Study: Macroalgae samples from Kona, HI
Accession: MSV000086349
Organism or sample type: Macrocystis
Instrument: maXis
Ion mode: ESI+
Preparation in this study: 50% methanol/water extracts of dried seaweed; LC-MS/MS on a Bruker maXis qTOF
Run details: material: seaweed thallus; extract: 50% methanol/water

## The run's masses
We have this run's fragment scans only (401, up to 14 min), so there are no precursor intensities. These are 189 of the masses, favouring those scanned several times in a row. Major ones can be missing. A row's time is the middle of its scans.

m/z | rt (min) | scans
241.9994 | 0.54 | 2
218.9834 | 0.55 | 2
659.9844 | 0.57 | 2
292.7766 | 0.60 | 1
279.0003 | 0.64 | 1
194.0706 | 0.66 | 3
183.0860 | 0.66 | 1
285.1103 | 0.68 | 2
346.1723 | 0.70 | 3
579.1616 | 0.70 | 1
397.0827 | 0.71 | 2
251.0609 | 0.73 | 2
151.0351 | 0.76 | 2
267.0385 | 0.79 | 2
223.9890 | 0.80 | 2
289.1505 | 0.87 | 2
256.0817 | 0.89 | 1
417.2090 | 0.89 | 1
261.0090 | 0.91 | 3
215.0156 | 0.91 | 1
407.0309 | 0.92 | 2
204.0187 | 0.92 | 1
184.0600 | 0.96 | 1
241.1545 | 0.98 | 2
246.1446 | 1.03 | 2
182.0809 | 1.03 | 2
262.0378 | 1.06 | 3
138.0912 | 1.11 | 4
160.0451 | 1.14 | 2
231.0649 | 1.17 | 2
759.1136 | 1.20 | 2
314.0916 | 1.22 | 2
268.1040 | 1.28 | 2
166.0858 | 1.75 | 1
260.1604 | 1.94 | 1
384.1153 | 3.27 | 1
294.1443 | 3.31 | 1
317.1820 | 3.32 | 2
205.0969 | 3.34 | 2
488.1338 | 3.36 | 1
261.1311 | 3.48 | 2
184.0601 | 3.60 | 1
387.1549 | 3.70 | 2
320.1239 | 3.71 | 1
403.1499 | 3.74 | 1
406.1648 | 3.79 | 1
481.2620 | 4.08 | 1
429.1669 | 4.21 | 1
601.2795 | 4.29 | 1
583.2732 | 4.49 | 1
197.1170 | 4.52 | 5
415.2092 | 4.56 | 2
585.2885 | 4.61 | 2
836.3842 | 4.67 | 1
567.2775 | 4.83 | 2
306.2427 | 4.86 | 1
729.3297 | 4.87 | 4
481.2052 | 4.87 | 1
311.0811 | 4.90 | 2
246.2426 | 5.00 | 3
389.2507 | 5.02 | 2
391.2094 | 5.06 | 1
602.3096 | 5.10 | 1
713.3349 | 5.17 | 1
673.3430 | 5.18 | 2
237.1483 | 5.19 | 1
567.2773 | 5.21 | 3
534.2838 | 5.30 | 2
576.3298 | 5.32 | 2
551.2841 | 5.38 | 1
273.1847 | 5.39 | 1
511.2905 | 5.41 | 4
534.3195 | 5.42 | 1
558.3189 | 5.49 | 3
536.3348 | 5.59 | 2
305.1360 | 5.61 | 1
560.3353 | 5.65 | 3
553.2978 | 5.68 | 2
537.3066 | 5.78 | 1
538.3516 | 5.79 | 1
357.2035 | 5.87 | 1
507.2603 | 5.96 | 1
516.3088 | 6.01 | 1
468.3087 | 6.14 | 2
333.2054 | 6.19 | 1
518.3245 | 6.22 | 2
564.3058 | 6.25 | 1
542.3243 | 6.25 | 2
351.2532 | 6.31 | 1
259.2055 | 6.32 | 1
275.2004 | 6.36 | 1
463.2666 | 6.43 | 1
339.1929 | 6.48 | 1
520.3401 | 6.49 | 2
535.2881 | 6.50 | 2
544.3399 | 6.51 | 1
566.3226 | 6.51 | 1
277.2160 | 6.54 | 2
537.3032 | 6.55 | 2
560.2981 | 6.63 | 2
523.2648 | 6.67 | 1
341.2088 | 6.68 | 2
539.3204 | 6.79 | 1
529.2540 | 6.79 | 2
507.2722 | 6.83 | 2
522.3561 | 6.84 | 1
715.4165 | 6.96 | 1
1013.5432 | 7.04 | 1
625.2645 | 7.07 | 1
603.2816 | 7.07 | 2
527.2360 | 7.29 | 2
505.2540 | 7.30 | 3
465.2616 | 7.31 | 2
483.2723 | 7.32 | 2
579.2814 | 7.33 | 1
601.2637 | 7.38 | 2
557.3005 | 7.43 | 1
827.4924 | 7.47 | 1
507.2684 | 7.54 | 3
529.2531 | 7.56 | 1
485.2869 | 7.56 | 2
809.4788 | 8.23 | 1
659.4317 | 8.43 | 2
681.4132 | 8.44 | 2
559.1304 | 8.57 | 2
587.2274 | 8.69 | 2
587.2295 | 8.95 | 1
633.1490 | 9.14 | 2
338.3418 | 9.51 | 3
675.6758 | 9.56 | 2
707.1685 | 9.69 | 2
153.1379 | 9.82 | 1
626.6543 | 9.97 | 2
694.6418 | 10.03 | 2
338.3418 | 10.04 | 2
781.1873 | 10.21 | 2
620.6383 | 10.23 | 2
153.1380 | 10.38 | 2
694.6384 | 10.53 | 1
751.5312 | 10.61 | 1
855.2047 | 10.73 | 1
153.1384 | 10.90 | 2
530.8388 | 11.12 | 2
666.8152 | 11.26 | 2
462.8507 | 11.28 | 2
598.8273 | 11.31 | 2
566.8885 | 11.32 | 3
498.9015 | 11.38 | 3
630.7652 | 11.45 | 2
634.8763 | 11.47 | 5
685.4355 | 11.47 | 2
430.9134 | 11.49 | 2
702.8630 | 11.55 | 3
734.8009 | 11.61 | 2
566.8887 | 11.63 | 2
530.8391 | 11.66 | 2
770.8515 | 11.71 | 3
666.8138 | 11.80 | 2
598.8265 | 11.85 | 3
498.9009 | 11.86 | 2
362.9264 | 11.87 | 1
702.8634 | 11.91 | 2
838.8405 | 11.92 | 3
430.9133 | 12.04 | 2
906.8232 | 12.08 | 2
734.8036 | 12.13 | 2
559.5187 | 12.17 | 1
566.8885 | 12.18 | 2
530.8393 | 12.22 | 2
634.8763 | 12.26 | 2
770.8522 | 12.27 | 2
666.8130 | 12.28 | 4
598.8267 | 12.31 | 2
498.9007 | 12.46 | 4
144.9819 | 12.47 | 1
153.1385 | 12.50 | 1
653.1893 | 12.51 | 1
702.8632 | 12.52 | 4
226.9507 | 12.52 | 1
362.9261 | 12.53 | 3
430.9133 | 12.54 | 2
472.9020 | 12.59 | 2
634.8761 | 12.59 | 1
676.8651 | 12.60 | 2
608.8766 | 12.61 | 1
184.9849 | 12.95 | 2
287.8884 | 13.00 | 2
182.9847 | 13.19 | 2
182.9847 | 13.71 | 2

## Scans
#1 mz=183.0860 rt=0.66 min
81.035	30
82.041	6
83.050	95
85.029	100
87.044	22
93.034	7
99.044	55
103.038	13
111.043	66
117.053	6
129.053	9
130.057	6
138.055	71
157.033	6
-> Tentatively Mannitol, OCC(O)C(O)C(O)C(O)CO or a related isomer (C6H14O6, [M+H]+). Class: Organooxygen compounds.
Fragment ions: 83.050 C5H7O+; 85.029 C4H5O2+; 87.044 C4H7O2+; 93.034 C6H5O+; 99.044 C5H7O2+; 103.038 C4H7O3+; 111.043 C6H7O2+

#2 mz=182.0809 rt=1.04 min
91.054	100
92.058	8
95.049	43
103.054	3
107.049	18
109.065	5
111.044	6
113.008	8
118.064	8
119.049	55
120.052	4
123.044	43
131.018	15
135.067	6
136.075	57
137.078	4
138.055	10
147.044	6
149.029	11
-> Tentative: Tyrosine (C9H11NO3, [M+H]+), NC(Cc1ccc(O)cc1)C(=O)O, or a close isomer. Compound class: Carboxylic acids and derivatives.
Fragment ions: 91.054 C7H7+ (loss of C2H5NO3); 95.049 C6H7O+ (loss of C3H5NO2); 103.054 C8H7+ (loss of CH5NO3); 107.049 C7H7O+ (loss of C2H5NO2); 109.065 C7H9O+ (loss of C2H3NO2); 118.064 C8H8N+ (loss of CH2O2 + H2O); 119.049 C8H7O+ (loss of CH5NO2); 123.044 C7H7O2+ (loss of C2H5NO); 136.075 C8H10NO+ (loss of CH2O2); 147.044 C9H7O2+ (loss of H2O + NH3)

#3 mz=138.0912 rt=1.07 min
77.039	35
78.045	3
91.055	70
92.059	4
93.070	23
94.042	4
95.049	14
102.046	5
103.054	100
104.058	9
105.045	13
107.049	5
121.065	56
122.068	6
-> Putatively Tyramine (C8H11NO, [M+H]+): NCCc1ccc(O)cc1. Class: Benzenoids > Benzene and substituted derivatives.
Fragment ions: 77.039 C6H5+ phenyl; 91.055 C7H7+ benzyl/tropylium; 93.070 C7H9+ (loss of CH3NO); 95.049 C6H7O+ (loss of C2H5N); 103.054 C8H7+ (loss of H2O + NH3); 121.065 C8H9O+ (loss of NH3)

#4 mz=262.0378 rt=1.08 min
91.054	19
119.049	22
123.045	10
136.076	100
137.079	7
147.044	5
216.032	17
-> Likely tyrosine O-sulfate, NC(Cc1ccc(OS(=O)(=O)O)cc1)C(=O)O (C9H11NO6S, [M+H]+). Class: Carboxylic acids and derivatives.
Possible structures for C9H11NO6S [M+H]+ (probability): tyrosine O-sulfate, NC(Cc1ccc(OS(=O)(=O)O)cc1)C(=O)O: 75%; something else: 25%
Fragment ions: 91.054 C7H7+ benzyl/tropylium; 119.049 C8H7O+; 123.045 C7H7O2+; 136.076 C8H10NO+ tyrosine immonium; 216.032 C8H10NO4S+ (loss of CH2O2)

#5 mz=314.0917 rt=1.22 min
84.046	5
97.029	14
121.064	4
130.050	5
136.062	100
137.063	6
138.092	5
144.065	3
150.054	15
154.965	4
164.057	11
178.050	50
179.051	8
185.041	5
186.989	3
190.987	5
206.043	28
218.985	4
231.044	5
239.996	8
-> Tentatively 5'-Deoxy-5'-(methylsulfinyl)adenosine, C[S+]([O-])CC1OC(n2cnc3c(N)ncnc32)C(O)C1O or a related isomer (C11H15N5O4S, [M+H]+).
Possible structures for C11H15N5O4S [M+H]+ (probability): 5'-Deoxy-5'-(methylsulfinyl)adenosine, C[S+]([O-])CC1OC(n2cnc3c(N)ncnc32)C(O)C1O: 21%; something else: 79%
Fragment ions: 97.029 C5H5O2+; 130.050 C5H8NO3+; 136.062 C5H6N5+; 138.092 C8H12NO+; 150.054 C8H8NO2+; 164.057 C6H6N5O+; 178.050 C9H8NO3+; 206.043 C8H6N4O3+•; 231.044 C8H11N2O4S+ (loss of C3H5N3)

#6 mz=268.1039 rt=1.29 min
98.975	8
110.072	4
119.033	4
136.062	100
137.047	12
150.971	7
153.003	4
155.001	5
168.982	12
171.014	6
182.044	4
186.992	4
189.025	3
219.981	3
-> Likely Adenosine, Nc1ncnc2c1ncn2C1OC(CO)C(O)C1O (C10H13N5O4, [M+H]+). Class: Purine nucleosides.
Possible structures for C10H13N5O4 [M+H]+ (probability): Adenosine, Nc1ncnc2c1ncn2C1OC(CO)C(O)C1O: 87%; something else: 13%
Fragment ions: 110.072 C5H8N3+; 136.062 C5H6N5+ protonated adenine; 171.014 C4H3N4O4+ (loss of C6H11N); 182.044 C8H8NO4+ (loss of C2H6N4)

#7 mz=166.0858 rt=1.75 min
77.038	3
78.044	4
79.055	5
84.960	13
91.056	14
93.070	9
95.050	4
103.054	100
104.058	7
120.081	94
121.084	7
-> [M+H]+ of Phenylalanine (C9H11NO2); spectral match. c1cccc(CC(N)C(=O)O)c1. Belongs to Carboxylic acids and derivatives.
Fragment ions: 79.055 C6H7+ (loss of C3H5NO2); 93.070 C7H9+ (loss of C2H3NO2); 103.054 C8H7+ (loss of CH5NO2); 120.081 C8H10N+ phenylalanine immonium

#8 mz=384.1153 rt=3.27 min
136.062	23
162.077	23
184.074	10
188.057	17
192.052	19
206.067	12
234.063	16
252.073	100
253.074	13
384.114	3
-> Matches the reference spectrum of S-N6-succinyladenosine. Formula C14H17N5O8, ion [M+H]+, structure O=C(O)CC(Nc1ncnc2c1ncn2C1OC(CO)C(O)C1O)C(=O)O. Compound class: Nucleosides, nucleotides, and analogues > Purine nucleosides.
Fragment ions: 136.062 C5H6N5+ protonated adenine; 192.052 C7H6N5O2+; 252.073 C9H10N5O4+; 384.114 precursor

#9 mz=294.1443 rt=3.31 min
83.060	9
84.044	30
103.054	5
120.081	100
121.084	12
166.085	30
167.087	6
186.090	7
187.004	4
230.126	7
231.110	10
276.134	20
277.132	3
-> [M+H]+ of C14H19N3O4; probably Gln-Phe, NC(=O)CCC(N)C(=O)NC(Cc1ccccc1)C(=O)O or a near isomer. Class: Carboxylic acids and derivatives.
Fragment ions: 83.060 C4H7N2+; 84.044 C4H6NO+; 103.054 C8H7+; 120.081 C8H10N+; 166.085 C9H12NO2+; 186.090 C12H12NO+; 276.134 C14H18N3O3+ (loss of H2O)

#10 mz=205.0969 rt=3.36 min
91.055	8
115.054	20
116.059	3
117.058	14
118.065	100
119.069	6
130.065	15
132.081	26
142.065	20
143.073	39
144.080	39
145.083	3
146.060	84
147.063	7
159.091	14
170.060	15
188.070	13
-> [M+H]+ of Tryptophan (C11H12N2O2); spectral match. NC(Cc1c[nH]c2ccccc12)C(=O)O. Belongs to Organoheterocyclic compounds > Indoles and derivatives.
Fragment ions: 91.055 C7H7+; 115.054 C9H7+ (loss of C2H6N2O2); 117.058 C8H7N+•; 118.065 C8H8N+ (loss of C3H5NO2); 130.065 C9H8N+ indolylmethyl (quinolinium); 132.081 C9H10N+ (loss of C2H3NO2); 142.065 C10H8N+ (loss of CH5NO2); 143.073 C10H9N+•; 144.080 C10H10N+ (loss of CH3NO2); 146.060 C9H8NO+ (loss of C2H5NO); 159.091 C10H11N2+ tryptophan immonium; 170.060 C11H8NO+ (loss of H2O + NH3); 188.070 C11H10NO2+ (loss of NH3)

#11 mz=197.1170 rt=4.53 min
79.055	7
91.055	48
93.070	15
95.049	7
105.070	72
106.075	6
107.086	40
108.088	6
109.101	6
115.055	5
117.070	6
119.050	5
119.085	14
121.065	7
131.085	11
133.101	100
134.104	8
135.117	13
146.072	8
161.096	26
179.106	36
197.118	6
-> C11H16O3, seen as [M+H]+. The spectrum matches Loliolide, CC1(C)CC(O)CC2(C)OC(=O)C=C12 (MSI level 2). Compound class: Organoheterocyclic compounds / Benzofurans.
Fragment ions: 79.055 C6H7+; 91.055 C7H7+; 93.070 C7H9+; 95.049 C6H7O+; 105.070 C8H9+ (loss of C3H8O3); 107.086 C8H11+ (loss of C3H6O3); 109.101 C8H13+ (loss of C3H4O3); 115.055 C9H7+; 117.070 C9H9+; 119.085 C9H11+ (loss of C2H6O3); 121.065 C8H9O+ (loss of C3H8O2); 131.085 C10H11+; 133.101 C10H13+ (loss of CH2O2 + H2O); 135.117 C10H15+ (loss of CH2O3); 161.096 C11H13O+ (loss of 2 H2O); 179.106 C11H15O2+ (loss of H2O); 197.118 precursor

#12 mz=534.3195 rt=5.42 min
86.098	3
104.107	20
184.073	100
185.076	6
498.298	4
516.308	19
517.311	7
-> Likely the lipid PC 18:2 (C26H48NO8P, [M+H]+).
Fragment ions: 104.107 C5H14NO+; 184.073 C5H15NO4P+; 516.308 C26H47NO7P+ (loss of H2O)

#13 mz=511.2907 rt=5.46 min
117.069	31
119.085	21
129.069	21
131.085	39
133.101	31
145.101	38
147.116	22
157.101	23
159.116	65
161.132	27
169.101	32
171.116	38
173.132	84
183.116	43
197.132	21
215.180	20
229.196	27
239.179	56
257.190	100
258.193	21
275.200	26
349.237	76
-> A weak lead: MGMG 18:5, C27H42O9, [M+H]+.
Fragment ions: 117.069 C9H9+; 119.085 C9H11+; 129.069 C10H9+; 131.085 C10H11+; 133.101 C10H13+; 145.101 C11H13+; 147.116 C11H15+; 157.101 C12H13+; 159.116 C12H15+; 161.132 C12H17+; 169.101 C13H13+; 171.116 C13H15+; 173.132 C13H17+; 183.116 C14H15+; 197.132 C15H17+; 215.180 C16H23+; 229.196 C17H25+; 239.179 C18H23+; 257.190 C18H25O+; 275.200 C18H27O2+; 349.237 C21H33O4+

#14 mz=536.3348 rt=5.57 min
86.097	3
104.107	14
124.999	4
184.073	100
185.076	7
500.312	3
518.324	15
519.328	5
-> A weak lead: LPC 18:2;O, C26H50NO8P, [M+H]+.
Fragment ions: 104.107 C5H14NO+; 184.073 C5H15NO4P+; 518.324 C26H49NO7P+ (loss of H2O)

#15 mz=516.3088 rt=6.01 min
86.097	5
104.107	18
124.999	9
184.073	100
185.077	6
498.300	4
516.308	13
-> lysophosphatidylcholine; LPC 18:4; C26H46NO7P; [M+H]+. Double-bond position and branching are not determined.
Fragment ions: 86.097 C5H12N+; 104.107 C5H14NO+; 124.999 C2H6O4P+; 184.073 C5H15NO4P+; 498.300 C26H45NO6P+ (loss of H2O); 516.308 precursor

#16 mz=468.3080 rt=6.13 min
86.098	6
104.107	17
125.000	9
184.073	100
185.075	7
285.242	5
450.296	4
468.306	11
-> Level 3: LPC 14:0 | C22H46NO7P | [M+H]+.
Fragment ions: 104.107 C5H14NO+; 125.000 C2H6O4P+; 184.073 C5H15NO4P+; 285.242 C17H33O3+; 468.306 precursor

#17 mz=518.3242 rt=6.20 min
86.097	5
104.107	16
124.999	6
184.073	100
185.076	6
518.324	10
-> lysophosphatidylcholine; LPC 18:3; C26H48NO7P; [M+H]+.
Fragment ions: 86.097 C5H12N+; 104.107 C5H14NO+; 124.999 C2H6O4P+; 184.073 C5H15NO4P+; 518.324 precursor

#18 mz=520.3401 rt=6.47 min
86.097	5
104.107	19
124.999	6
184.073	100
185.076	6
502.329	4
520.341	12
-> Level 3: LPC 18:2 | C26H50NO7P | [M+H]+.
Fragment ions: 86.097 C5H12N+; 104.107 C5H14NO+; 124.999 C2H6O4P+; 184.073 C5H15NO4P+; 520.341 precursor

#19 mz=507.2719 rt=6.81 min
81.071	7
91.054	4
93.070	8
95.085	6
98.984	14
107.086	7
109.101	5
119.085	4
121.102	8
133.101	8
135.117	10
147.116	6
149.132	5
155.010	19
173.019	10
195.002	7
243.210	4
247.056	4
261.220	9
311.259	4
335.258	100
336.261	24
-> Likely the lipid LPG 18:3 (C24H43O9P, [M+H]+).
Fragment ions: 81.071 C6H9+; 93.070 C7H9+; 95.085 C7H11+; 98.984 H4O4P+; 107.086 C8H11+; 109.101 C8H13+; 119.085 C9H11+; 121.102 C9H13+; 133.101 C10H13+; 135.117 C10H15+; 147.116 C11H15+; 149.132 C11H17+; 155.010 C3H8O5P+; 247.056 C6H16O8P+; 261.220 C18H29O+; 335.258 C21H35O3+

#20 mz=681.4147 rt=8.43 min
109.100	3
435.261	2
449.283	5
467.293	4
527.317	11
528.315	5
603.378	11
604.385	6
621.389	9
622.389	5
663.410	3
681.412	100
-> Likely Fucoxanthin, CC(=O)OC1CC(C)(C)C(=C=CC(C)=CC=CC(C)=CC=CC=C(C)C=CC=C(C)C(=O)CC23OC2(C)CC(O)CC3(C)C)C(C)(O)C1 (C42H58O6, [M+Na]+). Class: Prenol lipids.
Possible structures for C42H58O6 [M+Na]+ (probability): Fucoxanthin, CC(=O)OC1CC(C)(C)C(=C=CC(C)=CC=CC(C)=CC=CC=C(C)C=CC=C(C)C(=O)CC23OC2(C)CC(O)CC3(C)C)C(C)(O)C1: 80%; CC(=O)OC1CC(C)(C)C2(C=CC(C)=CC=CC(C)=CC=CC=C(C)C=CC=C(C)C(=O)CC34OC3(C)CC(O)CC4(C)C)OC2(C)C1: 3%; something else: 17%
Fragment ions: 449.283 C33H37O+; 527.317 C35H43O4+; 603.378 C40H52NaO3+ (loss of C2H6O3); 621.389 C40H54NaO4+ (loss of C2H4O2); 681.412 precursor

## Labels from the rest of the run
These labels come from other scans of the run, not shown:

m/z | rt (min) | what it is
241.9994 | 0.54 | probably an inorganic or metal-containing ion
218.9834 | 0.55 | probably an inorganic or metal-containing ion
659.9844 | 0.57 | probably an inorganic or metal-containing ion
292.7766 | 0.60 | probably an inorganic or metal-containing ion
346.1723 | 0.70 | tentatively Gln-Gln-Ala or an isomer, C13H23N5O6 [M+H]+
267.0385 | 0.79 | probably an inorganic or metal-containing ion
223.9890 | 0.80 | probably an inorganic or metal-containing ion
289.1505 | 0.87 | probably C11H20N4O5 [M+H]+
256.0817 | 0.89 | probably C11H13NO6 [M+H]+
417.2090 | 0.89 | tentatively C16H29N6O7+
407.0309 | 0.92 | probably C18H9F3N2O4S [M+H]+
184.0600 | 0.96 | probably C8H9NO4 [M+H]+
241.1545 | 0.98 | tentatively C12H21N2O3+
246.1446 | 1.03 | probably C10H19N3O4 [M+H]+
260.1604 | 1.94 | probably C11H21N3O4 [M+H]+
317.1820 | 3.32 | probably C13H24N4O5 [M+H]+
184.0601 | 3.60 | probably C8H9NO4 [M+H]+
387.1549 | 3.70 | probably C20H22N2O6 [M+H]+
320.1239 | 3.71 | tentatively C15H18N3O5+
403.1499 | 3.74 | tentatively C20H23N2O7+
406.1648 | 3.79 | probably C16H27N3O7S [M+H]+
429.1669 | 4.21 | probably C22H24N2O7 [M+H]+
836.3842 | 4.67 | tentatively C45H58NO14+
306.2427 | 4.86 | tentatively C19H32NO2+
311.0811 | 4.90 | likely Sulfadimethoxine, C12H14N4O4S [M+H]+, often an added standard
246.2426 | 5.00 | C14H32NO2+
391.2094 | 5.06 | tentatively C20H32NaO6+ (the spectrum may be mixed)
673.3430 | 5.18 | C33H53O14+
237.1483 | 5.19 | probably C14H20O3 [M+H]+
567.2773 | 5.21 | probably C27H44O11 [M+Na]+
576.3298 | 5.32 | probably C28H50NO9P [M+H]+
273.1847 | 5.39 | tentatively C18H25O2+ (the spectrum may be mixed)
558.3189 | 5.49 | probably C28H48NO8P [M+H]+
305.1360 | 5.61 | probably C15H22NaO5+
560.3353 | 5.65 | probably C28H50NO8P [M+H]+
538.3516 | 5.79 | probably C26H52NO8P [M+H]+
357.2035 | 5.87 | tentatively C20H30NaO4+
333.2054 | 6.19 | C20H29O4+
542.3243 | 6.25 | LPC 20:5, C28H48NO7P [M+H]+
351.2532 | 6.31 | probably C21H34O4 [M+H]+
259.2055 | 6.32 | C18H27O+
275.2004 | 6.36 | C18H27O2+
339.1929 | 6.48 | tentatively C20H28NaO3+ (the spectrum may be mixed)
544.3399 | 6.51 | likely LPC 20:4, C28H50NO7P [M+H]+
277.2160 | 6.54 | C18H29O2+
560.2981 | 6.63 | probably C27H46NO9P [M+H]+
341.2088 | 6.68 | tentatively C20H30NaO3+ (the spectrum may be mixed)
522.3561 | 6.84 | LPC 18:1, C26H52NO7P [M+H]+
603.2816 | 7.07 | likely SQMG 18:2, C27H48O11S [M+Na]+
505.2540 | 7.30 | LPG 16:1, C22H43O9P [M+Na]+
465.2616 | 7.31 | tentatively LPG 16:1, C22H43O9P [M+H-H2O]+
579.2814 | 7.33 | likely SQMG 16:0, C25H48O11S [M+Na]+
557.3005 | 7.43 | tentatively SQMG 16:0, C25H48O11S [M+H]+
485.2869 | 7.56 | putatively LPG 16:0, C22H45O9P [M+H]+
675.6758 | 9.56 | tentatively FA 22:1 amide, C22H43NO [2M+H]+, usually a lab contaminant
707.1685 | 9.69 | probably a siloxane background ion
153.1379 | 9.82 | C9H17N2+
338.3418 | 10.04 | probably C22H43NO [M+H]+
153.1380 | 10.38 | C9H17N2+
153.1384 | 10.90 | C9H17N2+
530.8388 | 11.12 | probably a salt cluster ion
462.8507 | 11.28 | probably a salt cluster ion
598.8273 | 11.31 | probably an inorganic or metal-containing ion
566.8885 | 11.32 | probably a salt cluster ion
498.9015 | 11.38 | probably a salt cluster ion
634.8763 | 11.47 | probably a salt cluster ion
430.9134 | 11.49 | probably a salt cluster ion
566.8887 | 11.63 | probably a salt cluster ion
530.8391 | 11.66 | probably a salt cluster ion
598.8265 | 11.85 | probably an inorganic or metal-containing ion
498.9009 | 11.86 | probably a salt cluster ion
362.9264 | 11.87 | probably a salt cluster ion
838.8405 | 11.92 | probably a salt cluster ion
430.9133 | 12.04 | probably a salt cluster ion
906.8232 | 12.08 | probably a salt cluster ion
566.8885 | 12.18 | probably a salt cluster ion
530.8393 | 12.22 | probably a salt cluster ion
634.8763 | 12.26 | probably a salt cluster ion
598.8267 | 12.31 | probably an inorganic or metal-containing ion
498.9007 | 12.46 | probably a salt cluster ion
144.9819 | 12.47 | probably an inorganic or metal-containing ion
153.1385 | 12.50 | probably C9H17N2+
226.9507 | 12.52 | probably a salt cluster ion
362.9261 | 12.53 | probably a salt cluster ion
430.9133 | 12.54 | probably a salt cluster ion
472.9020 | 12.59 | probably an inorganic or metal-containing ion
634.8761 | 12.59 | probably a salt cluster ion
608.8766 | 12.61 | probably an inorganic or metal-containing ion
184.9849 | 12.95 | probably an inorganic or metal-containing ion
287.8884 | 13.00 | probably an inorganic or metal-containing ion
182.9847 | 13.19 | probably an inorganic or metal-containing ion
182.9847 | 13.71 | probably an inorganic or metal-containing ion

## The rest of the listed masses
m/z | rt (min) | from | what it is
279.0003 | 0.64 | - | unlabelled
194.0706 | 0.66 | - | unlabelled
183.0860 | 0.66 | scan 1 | tentatively Mannitol or an isomer, C6H14O6 [M+H]+
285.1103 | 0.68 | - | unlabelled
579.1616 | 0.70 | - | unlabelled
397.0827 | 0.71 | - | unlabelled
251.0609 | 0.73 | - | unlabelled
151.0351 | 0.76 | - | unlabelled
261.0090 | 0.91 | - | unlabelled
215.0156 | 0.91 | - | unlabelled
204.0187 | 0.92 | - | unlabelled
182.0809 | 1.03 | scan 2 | tentatively Tyrosine or an isomer, C9H11NO3 [M+H]+
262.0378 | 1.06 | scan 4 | likely tyrosine O-sulfate, C9H11NO6S [M+H]+
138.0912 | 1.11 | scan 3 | putatively Tyramine, C8H11NO [M+H]+
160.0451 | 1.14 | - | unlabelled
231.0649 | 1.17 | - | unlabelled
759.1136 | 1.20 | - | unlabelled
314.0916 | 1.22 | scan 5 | tentatively 5'-Deoxy-5'-(methylsulfinyl)adenosine or an isomer, C11H15N5O4S [M+H]+
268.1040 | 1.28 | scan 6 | likely Adenosine, C10H13N5O4 [M+H]+
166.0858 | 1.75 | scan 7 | putatively Phenylalanine, C9H11NO2 [M+H]+
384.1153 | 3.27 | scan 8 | putatively S-N6-succinyladenosine, C14H17N5O8 [M+H]+
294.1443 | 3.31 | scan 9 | likely Gln-Phe or an isomer, C14H19N3O4 [M+H]+
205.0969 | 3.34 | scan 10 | putatively Tryptophan, C11H12N2O2 [M+H]+
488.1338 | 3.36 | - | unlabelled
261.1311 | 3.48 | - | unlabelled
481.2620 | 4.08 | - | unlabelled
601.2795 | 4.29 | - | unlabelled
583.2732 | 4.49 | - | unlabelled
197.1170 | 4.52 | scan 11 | putatively Loliolide, C11H16O3 [M+H]+
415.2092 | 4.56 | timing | probably [2M+Na]+ of the molecule that gives 197.1170 (putatively Loliolide)
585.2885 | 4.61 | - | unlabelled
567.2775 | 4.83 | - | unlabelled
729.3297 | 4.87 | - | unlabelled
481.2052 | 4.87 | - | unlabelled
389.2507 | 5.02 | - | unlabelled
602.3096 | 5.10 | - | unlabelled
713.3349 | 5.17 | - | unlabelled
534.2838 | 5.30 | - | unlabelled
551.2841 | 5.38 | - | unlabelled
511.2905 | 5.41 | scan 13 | tentatively MGMG 18:5, C27H42O9 [M+H]+
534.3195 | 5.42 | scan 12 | likely PC 18:2, C26H48NO8P [M+H]+
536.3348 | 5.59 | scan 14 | tentatively LPC 18:2;O, C26H50NO8P [M+H]+
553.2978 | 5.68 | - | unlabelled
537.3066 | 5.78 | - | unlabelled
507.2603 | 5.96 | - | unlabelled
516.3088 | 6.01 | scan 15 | LPC 18:4, C26H46NO7P [M+H]+
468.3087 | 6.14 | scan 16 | LPC 14:0, C22H46NO7P [M+H]+
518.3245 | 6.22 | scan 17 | LPC 18:3, C26H48NO7P [M+H]+
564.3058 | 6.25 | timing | probably [M+Na]+ of the molecule that gives 542.3243 (LPC 20:5)
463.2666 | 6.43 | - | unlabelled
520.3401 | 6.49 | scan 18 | LPC 18:2, C26H50NO7P [M+H]+
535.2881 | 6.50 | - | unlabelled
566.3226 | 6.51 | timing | probably [M+Na]+ of the molecule that gives 544.3399 (likely LPC 20:4)
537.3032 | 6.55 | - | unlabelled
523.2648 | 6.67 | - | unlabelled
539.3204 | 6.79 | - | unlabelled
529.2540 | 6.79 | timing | probably [M+Na]+ of the molecule that gives 507.2722 (likely LPG 18:3)
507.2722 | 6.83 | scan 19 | likely LPG 18:3, C24H43O9P [M+H]+
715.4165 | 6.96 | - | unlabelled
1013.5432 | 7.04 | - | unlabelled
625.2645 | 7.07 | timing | probably [M+2Na-H]+ of the molecule that gives 603.2816 (likely SQMG 18:2)
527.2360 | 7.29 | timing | probably [M+2Na-H]+ of the molecule that gives 505.2540 (LPG 16:1)
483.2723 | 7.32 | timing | probably [M+H]+ of the molecule that gives 505.2540 (LPG 16:1)
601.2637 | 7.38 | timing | probably [M+2Na-H]+ of the molecule that gives 579.2814 (likely SQMG 16:0)
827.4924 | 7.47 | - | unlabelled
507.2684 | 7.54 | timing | probably [M+Na]+ of the molecule that gives 485.2869 (putatively LPG 16:0)
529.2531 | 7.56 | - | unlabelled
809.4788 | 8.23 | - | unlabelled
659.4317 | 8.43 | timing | probably [M+H]+ of the molecule that gives 681.4132 (likely Fucoxanthin)
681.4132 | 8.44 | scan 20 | likely Fucoxanthin, C42H58O6 [M+Na]+
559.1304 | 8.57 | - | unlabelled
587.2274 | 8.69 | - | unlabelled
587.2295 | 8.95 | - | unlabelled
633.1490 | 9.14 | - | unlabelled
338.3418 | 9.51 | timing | probably [M+H]+ of the molecule that gives 675.6758 (tentatively FA 22:1 amide), usually a lab contaminant
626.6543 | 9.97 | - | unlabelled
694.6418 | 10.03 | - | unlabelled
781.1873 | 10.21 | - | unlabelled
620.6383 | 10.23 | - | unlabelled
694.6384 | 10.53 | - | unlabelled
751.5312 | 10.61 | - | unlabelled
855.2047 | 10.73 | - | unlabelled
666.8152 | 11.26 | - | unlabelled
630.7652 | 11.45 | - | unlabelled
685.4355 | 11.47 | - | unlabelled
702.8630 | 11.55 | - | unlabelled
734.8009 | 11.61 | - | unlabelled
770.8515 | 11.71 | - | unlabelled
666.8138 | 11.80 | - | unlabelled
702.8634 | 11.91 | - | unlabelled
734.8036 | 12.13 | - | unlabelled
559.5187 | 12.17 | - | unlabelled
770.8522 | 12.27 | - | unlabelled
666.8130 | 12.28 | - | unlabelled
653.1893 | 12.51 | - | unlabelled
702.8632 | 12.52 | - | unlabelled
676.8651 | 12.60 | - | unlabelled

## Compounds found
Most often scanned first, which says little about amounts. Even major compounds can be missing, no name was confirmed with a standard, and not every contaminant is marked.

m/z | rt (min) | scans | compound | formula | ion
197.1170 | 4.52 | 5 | putatively Loliolide | C11H16O3 | [M+H]+
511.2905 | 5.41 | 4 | tentatively MGMG 18:5 | C27H42O9 | [M+H]+
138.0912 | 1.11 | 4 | putatively Tyramine | C8H11NO | [M+H]+
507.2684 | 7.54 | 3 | putatively LPG 16:0 | C22H45O9P | probably [M+Na]+
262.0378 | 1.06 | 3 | likely tyrosine O-sulfate | C9H11NO6S | [M+H]+
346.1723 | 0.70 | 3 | tentatively Gln-Gln-Ala or an isomer | C13H23N5O6 | [M+H]+
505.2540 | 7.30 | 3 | LPG 16:1 | C22H43O9P | [M+Na]+
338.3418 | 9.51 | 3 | tentatively FA 22:1 amide, usually a lab contaminant | C22H43NO | probably [M+H]+
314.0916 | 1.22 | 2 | tentatively 5'-Deoxy-5'-(methylsulfinyl)adenosine or an isomer | C11H15N5O4S | [M+H]+
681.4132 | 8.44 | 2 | likely Fucoxanthin | C42H58O6 | [M+Na]+
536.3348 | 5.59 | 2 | tentatively LPC 18:2;O | C26H50NO8P | [M+H]+
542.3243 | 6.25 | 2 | LPC 20:5 | C28H48NO7P | [M+H]+
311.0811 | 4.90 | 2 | likely Sulfadimethoxine, often an added standard | C12H14N4O4S | [M+H]+
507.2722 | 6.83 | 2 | likely LPG 18:3 | C24H43O9P | [M+H]+
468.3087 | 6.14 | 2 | LPC 14:0 | C22H46NO7P | [M+H]+
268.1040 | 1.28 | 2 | likely Adenosine | C10H13N5O4 | [M+H]+
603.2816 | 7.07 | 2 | likely SQMG 18:2 | C27H48O11S | [M+Na]+
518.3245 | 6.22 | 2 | LPC 18:3 | C26H48NO7P | [M+H]+
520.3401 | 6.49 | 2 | LPC 18:2 | C26H50NO7P | [M+H]+
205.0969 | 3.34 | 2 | putatively Tryptophan | C11H12N2O2 | [M+H]+
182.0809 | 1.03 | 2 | tentatively Tyrosine or an isomer | C9H11NO3 | [M+H]+
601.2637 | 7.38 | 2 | likely SQMG 16:0 | C25H48O11S | probably [M+2Na-H]+
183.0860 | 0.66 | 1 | tentatively Mannitol or an isomer | C6H14O6 | [M+H]+
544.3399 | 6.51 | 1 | likely LPC 20:4 | C28H50NO7P | [M+H]+
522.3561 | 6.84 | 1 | LPC 18:1 | C26H52NO7P | [M+H]+
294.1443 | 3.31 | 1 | likely Gln-Phe or an isomer | C14H19N3O4 | [M+H]+
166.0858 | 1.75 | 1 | putatively Phenylalanine | C9H11NO2 | [M+H]+
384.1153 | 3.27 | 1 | putatively S-N6-succinyladenosine | C14H17N5O8 | [M+H]+
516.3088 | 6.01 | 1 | LPC 18:4 | C26H46NO7P | [M+H]+
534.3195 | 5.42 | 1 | likely PC 18:2 | C26H48NO8P | [M+H]+